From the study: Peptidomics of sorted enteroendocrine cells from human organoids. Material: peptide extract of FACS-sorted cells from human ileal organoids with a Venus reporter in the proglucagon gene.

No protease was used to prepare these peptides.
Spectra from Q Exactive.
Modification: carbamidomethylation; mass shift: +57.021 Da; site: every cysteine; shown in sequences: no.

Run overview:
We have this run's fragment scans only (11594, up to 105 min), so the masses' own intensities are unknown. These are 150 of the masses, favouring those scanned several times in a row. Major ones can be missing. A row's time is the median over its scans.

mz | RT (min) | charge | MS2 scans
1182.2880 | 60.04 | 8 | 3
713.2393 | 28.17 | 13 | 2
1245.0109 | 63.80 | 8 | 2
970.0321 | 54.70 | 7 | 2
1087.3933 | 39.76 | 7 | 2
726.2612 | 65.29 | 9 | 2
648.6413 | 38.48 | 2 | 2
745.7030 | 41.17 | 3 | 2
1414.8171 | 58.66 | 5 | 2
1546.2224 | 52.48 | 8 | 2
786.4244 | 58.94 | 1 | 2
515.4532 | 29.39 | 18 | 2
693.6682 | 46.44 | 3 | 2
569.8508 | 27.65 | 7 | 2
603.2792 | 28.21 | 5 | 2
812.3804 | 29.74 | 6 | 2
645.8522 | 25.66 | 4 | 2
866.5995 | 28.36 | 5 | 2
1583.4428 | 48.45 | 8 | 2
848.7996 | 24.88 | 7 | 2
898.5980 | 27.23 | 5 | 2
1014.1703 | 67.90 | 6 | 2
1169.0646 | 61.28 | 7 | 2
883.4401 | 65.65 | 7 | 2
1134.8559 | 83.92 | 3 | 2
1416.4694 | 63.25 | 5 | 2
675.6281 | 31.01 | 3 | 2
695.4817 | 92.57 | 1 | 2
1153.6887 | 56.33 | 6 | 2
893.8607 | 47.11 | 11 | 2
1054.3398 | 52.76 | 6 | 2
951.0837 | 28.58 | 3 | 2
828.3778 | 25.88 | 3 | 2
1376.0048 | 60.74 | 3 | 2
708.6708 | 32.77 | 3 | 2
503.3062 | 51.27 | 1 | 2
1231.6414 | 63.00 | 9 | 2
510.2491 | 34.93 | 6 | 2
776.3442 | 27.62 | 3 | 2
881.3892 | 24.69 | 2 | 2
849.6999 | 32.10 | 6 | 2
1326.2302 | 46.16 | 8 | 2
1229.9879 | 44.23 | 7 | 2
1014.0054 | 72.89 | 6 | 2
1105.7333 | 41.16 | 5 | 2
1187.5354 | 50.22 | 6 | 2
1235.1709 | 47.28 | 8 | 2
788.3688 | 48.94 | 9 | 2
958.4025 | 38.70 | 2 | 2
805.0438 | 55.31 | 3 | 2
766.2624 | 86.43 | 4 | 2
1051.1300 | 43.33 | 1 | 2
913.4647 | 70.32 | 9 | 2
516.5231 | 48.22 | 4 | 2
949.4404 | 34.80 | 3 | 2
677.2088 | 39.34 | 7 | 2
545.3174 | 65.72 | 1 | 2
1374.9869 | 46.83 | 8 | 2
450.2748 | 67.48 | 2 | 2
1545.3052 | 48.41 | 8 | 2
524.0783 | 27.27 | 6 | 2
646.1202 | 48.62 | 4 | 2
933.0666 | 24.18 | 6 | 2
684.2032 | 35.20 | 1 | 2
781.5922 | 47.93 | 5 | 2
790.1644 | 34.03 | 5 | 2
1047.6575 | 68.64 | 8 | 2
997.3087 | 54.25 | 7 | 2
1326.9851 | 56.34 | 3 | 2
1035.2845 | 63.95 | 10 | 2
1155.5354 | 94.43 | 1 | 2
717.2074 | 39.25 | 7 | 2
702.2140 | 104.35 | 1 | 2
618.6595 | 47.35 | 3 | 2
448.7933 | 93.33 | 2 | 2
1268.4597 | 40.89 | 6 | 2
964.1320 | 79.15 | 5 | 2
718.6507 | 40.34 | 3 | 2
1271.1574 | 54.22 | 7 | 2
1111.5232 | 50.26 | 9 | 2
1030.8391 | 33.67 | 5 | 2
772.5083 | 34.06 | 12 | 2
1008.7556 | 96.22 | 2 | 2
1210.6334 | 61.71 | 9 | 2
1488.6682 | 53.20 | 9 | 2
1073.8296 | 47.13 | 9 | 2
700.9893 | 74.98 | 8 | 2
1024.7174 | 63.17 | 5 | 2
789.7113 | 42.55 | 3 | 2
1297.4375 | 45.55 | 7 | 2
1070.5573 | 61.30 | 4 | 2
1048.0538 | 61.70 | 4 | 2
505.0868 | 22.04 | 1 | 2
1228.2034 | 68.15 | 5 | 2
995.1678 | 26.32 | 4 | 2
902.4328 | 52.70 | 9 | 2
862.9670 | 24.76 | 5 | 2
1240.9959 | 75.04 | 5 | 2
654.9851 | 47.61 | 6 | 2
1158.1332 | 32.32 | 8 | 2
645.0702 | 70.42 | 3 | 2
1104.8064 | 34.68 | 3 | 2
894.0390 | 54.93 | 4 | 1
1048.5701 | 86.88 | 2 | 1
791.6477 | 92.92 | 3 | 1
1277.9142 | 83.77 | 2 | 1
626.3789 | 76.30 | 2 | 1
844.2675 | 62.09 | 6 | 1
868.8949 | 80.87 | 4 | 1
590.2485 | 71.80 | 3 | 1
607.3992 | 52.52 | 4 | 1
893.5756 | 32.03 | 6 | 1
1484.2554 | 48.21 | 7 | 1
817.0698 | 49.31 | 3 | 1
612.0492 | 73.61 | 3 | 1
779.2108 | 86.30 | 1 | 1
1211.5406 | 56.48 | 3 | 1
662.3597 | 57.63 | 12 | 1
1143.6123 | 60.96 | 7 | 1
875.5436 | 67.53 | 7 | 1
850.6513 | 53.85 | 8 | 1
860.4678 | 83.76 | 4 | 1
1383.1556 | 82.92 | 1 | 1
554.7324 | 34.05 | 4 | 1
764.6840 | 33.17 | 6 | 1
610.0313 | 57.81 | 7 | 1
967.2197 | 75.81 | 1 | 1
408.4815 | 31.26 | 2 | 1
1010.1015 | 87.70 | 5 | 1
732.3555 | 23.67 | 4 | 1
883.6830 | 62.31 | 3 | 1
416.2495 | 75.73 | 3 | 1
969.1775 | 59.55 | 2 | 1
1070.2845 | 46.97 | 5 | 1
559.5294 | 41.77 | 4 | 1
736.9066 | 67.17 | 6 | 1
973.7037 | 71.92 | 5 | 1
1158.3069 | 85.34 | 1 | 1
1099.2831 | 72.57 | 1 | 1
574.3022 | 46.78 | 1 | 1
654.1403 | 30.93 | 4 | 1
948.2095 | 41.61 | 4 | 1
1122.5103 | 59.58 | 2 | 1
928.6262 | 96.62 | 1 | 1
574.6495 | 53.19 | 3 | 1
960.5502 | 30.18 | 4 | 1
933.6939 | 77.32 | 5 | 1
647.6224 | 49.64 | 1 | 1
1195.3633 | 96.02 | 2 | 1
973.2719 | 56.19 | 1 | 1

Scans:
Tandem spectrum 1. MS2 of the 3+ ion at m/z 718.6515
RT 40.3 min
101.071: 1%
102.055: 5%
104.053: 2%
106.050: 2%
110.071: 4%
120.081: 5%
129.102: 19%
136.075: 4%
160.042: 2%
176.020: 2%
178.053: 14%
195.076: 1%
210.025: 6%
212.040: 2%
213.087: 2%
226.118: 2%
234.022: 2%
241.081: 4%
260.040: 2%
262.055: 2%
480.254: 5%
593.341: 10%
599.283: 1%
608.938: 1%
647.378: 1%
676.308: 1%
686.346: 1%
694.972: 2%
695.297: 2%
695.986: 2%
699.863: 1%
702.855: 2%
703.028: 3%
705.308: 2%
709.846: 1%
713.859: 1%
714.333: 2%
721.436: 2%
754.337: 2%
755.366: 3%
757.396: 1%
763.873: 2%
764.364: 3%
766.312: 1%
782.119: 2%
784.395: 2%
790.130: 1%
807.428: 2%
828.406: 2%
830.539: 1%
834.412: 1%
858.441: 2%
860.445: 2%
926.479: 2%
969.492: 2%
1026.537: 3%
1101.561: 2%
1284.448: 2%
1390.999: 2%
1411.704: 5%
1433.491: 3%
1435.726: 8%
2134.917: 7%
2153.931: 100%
Sequence: [Gln->pyro-Glu]-QEEEEDNRDSSMKLSFRA (prob. 0.90)
From: Chromogranin-A (CHGA, P10645)
Labelled peaks: 480.254 y4; 593.341 y5; 721.436 y6; 1026.537 y9; 1411.704 y12; 763.873 y13²⁺; 828.406 y14²⁺; 241.081 b2; 1433.491 b12; 755.366 y13-NH3²⁺; 1284.448 b11-H2O; 213.087 a2; 2153.931 parent; 101.071 Q immonium; 102.055 E immonium; 104.053 M immonium; 120.081 F immonium

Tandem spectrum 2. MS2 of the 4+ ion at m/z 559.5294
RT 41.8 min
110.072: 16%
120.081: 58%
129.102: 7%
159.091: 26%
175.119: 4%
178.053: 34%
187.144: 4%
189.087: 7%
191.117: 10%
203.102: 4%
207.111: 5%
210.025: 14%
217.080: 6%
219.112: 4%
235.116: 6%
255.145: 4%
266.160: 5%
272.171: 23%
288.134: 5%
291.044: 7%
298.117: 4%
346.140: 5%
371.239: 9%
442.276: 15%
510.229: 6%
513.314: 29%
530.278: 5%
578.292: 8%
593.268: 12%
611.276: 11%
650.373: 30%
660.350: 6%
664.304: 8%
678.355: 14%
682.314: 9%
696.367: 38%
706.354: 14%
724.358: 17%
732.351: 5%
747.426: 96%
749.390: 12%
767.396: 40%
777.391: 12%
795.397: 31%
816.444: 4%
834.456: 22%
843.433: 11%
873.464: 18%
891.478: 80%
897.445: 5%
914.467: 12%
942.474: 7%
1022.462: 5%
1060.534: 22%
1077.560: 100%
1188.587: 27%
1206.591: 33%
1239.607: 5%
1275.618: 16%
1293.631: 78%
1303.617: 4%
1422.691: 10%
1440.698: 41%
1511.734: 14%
Sequence: HKEDTLAFSEWGSPHAAVPR (prob. 0.99)
From: Pancreatic polypeptide prohormone (PPY, P01298)
Labelled peaks: 175.119 y1; 272.171 y2; 371.239 y3; 442.276 y4; 513.314 y5; 650.373 y6; 747.426 y7; 834.456 y8; 891.478 y9; 1077.560 y10; 1206.591 y11; 1293.631 y12; 1440.698 y13; 1511.734 y14; 266.160 b2; 510.229 b4; 611.276 b5; 724.358 b6; 795.397 b7; 942.474 b8; 255.145 y2-NH3; 816.444 y8-H2O; 873.464 y9-H2O; 1060.534 y10-NH3; 530.278 y10-H2O²⁺; 1188.587 y11-H2O; 1275.618 y12-H2O; 1422.691 y13-H2O; 593.268 b5-H2O; 706.354 b6-H2O; 777.391 b7-H2O; 664.304 b11-NH3²⁺; 696.367 a6; 914.467 a8; 189.087 internal DT-CO; 191.117 internal AF-CO; 217.080 internal DT; 219.112 internal AF; 110.072 H immonium; 120.081 F immonium; 159.091 W immonium

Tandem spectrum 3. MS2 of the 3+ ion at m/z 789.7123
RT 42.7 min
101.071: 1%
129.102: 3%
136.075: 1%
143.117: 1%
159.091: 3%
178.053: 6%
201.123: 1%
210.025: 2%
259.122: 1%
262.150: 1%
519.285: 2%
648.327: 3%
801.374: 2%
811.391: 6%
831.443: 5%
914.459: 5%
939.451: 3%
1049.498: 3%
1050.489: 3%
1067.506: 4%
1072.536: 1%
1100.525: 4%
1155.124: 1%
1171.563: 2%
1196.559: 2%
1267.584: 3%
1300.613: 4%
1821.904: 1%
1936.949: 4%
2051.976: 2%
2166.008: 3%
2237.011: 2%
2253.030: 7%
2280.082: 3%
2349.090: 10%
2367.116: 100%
Sequence: LSDDDRVIWAEQQYEKERS (prob. 0.99)
From: Neuroendocrine convertase 1 (PCSK1, P29120)
Labelled peaks: 262.150 y2; 519.285 y4; 648.327 y5; 811.391 y6; 939.451 y7; 1067.506 y8; 1196.559 y9; 1267.584 y10; 1821.904 y14; 1936.949 y15; 2051.976 y16; 201.123 b2; 801.374 b7; 914.459 b8; 1100.525 b9; 1171.563 b10; 1300.613 b11; 1049.498 y8-H2O; 1050.489 y8-NH3; 2237.011 y18-NH3; 1072.536 a9; 2367.116 parent; 101.071 Q immonium; 136.075 Y immonium; 159.091 W immonium

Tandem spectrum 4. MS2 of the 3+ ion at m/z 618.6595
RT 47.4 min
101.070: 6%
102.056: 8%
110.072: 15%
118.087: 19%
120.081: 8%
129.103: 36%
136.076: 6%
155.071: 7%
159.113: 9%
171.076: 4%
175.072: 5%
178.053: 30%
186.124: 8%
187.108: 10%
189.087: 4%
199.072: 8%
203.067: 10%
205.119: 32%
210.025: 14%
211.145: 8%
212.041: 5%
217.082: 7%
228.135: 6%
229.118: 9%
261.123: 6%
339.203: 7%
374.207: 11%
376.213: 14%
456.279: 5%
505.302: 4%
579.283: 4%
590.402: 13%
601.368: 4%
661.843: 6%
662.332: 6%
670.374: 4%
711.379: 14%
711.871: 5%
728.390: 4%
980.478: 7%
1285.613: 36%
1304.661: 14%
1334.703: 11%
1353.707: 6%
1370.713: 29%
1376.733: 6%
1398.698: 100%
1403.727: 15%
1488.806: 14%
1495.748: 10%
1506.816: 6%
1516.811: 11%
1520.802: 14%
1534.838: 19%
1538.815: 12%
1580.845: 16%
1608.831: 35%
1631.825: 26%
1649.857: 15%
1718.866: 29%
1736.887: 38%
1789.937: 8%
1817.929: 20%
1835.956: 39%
Sequence: ESVGKGAVHDVKDVLDSV (prob. 0.99)
From: Dermcidin (DCD, P81605), a common contaminant
Labelled peaks: 118.087 y1; 205.119 y2; 1353.707 y13; 1538.815 y15; 217.082 b2; 728.390 b8; 980.478 b10; 661.843 b13²⁺; 711.379 b14²⁺; 1534.838 b15; 1649.857 b16; 1736.887 b17; 187.108 y2-H2O; 1520.802 y15-H2O; 199.072 b2-H2O; 1304.661 b13-H2O; 1403.727 b14-H2O; 1516.811 b15-H2O; 1631.825 b16-H2O; 1718.866 b17-H2O; 102.056 a1; 189.087 a2; 228.135 internal GAV; 110.072 H immonium

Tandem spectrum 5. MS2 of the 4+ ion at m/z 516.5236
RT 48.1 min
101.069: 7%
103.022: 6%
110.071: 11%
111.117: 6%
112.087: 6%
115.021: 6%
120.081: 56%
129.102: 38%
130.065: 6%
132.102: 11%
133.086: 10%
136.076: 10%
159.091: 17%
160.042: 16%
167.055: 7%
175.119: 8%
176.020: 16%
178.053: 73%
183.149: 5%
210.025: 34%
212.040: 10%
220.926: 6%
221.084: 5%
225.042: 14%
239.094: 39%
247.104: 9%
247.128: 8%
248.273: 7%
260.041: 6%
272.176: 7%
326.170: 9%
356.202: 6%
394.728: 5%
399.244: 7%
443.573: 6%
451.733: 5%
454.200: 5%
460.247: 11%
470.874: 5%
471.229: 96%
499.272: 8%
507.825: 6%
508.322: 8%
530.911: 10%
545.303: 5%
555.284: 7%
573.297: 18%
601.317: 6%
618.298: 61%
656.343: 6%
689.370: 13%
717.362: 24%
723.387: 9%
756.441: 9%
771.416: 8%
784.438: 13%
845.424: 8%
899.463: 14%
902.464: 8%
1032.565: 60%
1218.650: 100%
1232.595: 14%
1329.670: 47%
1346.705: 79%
Sequence: RAQDFVQWLMNTKRNR (prob. 0.99)
From: Pro-glucagon (GCG, P01275)
Labelled peaks: 175.119 y1; 394.728 y6²⁺; 460.247 y7²⁺; 1032.565 y8; 1218.650 y9; 1346.705 y10; 723.387 y11²⁺; 356.202 b3; 471.229 b4; 618.298 b5; 717.362 b6; 845.424 b7; 771.416 y6-NH3; 902.464 y7-NH3; 451.733 y7-NH3²⁺; 601.317 y9-NH3²⁺; 1329.670 y10-NH3; 454.200 b4-NH3; 689.370 a6; 399.244 internal KRN; 101.069 Q immonium; 112.087 R-NH3 immonium; 120.081 F immonium; 159.091 W immonium

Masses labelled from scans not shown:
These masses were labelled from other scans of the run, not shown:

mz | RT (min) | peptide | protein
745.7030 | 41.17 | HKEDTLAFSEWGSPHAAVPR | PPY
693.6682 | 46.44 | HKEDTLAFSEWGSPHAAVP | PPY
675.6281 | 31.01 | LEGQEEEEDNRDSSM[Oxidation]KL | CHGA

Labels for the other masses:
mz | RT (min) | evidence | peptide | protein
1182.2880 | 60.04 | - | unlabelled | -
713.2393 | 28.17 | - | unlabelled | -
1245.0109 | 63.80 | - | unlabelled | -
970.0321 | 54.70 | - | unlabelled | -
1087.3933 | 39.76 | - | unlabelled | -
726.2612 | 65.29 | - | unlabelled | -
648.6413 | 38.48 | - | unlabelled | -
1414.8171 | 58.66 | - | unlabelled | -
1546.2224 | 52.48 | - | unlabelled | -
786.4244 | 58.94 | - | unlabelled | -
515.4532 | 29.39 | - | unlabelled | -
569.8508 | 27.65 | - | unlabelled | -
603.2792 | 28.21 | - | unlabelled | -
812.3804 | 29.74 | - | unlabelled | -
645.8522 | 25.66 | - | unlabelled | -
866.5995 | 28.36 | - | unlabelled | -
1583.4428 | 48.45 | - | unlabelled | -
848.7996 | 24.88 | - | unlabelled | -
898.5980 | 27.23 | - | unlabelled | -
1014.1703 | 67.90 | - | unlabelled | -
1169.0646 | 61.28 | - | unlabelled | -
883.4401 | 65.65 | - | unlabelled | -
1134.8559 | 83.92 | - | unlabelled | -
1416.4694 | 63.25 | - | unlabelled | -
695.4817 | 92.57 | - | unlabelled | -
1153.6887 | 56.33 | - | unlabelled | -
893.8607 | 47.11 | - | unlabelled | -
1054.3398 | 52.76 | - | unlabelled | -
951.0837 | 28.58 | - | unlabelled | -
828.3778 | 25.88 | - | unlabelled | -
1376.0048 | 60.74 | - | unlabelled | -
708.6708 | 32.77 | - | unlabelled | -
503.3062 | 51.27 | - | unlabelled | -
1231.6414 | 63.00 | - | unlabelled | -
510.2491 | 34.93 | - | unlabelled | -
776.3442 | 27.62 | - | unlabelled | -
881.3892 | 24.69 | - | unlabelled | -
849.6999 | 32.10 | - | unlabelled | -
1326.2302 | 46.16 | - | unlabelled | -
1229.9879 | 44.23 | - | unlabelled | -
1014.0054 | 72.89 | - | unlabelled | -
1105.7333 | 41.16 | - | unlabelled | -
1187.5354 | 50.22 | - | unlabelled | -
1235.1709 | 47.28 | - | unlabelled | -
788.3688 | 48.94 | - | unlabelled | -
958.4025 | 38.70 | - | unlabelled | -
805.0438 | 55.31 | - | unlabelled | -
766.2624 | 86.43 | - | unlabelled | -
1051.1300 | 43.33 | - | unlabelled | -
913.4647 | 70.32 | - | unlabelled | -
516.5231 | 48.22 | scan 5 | RAQDFVQWLMNTKRNR | GCG
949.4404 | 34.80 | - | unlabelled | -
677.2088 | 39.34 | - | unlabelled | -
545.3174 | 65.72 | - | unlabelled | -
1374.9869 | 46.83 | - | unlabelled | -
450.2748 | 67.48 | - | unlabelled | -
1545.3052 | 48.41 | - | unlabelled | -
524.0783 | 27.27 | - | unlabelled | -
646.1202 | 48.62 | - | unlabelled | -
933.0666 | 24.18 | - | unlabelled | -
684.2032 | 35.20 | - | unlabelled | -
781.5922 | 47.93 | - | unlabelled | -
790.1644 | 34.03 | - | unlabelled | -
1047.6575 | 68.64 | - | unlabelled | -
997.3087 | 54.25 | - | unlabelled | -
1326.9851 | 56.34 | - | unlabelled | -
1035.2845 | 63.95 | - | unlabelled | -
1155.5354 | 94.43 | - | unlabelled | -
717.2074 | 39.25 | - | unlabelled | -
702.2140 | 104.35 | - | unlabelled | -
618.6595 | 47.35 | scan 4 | ESVGKGAVHDVKDVLDSV | DCD, a contaminant
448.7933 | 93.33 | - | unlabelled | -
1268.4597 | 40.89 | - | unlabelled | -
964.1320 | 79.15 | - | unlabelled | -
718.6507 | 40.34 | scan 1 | [Gln->pyro-Glu]-QEEEEDNRDSSMKLSFRA | CHGA
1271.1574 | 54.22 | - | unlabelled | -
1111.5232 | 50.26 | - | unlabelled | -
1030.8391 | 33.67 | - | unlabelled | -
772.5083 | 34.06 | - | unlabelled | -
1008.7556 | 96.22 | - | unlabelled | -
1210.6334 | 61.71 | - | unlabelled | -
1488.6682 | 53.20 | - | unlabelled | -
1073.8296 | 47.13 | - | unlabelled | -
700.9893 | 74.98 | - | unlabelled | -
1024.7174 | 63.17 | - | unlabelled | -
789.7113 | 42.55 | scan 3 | LSDDDRVIWAEQQYEKERS | PCSK1
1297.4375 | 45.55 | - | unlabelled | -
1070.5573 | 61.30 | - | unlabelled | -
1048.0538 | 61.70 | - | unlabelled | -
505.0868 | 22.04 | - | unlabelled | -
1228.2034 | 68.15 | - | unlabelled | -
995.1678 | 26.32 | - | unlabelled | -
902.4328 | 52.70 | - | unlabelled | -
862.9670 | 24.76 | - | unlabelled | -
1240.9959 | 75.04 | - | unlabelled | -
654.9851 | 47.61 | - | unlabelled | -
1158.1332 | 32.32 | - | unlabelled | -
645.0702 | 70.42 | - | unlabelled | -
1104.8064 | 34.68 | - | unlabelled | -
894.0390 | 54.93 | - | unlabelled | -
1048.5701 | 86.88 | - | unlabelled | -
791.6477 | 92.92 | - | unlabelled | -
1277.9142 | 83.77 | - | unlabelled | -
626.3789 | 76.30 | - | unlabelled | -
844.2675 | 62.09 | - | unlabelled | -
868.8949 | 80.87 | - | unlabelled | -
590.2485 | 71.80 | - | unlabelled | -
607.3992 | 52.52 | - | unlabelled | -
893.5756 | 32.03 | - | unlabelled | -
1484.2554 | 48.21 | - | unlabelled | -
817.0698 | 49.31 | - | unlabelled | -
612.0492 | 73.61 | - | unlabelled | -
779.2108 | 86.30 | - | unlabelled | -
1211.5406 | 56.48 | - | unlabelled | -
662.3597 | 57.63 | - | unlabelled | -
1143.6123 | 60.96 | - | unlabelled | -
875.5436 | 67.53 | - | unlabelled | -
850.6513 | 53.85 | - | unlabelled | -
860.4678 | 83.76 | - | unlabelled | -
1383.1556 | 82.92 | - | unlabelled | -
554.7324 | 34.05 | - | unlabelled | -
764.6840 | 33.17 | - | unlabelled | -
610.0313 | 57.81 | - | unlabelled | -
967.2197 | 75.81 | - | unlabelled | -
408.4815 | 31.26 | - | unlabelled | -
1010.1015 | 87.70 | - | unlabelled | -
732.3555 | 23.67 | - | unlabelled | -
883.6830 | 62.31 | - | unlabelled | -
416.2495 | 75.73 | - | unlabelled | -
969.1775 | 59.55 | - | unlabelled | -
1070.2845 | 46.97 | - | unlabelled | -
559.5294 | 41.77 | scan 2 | HKEDTLAFSEWGSPHAAVPR | PPY
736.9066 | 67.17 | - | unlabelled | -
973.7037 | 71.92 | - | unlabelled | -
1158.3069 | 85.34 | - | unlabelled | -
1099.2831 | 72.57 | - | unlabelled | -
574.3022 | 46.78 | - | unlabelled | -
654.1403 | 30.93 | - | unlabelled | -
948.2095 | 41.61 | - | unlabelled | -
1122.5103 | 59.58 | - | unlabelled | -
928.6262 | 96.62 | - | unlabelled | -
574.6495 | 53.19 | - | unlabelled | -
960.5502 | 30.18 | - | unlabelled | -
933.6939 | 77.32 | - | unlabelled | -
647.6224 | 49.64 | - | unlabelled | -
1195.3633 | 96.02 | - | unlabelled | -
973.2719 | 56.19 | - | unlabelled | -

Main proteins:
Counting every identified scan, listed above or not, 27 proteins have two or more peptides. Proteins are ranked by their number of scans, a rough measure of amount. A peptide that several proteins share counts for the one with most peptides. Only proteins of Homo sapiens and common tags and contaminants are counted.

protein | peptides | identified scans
Chromogranin-A (CHGA, P10645) | 51 | 91
Pro-glucagon (GCG, P01275) | 25 | 42
Albumin (ALB, P02769, Bos taurus), a common contaminant | 26 | 32
Peptide YY (PYY, P10082) | 12 | 29
Dermcidin (DCD, P81605), a common contaminant | 19 | 24
Keratin, type II cytoskeletal 8 (KRT8, P05787) | 8 | 12
Pancreatic polypeptide prohormone (PPY, P01298) | 5 | 10
Neurotensin/neuromedin N (NTS, P30990) | 2 | 9
Neuroendocrine convertase 1 (PCSK1, P29120) | 4 | 7
Cystatin-C (CST3, P01034) | 5 | 6
Insulin (INS, P01308) | 3 | 5
ProSAAS (PCSK1N, Q9UHG2) | 4 | 4
Thymosin beta-4 (TMSB4X, P62328) | 3 | 4
Keratin, type I cytoskeletal 9 (KRT9, P35527), a common contaminant | 3 | 3
Glyceraldehyde-3-phosphate dehydrogenase (GAPDH, P04406) | 3 | 3
Alpha-2-HS-glycoprotein (AHSG, P12763, Bos taurus), a common contaminant | 3 | 3
Neuroendocrine protein 7B2 (SCG5, P05408) | 2 | 2
Keratin, type II cytoskeletal 6A (KRT6A, P02538) (or a close relative), a common contaminant | 2 | 2
Secretogranin-1 (CHGB, P05060) | 2 | 2
Fibrinogen beta chain (FGB, P02675) | 2 | 2
Dermokine (DMKN, Q6E0U4) | 2 | 2
Nucleobindin-1 (NUCB1, Q02818) | 2 | 2
Gamma-glutamyl hydrolase (GGH, Q92820) | 2 | 2
Corneodesmosin (CDSN, Q15517), a common contaminant | 2 | 2
Fibrinogen alpha chain (FGA, P02671) | 2 | 2
Apolipoprotein A-I (APOA1, P02647) | 2 | 2
Filaggrin (FLG, P20930), a common contaminant | 2 | 2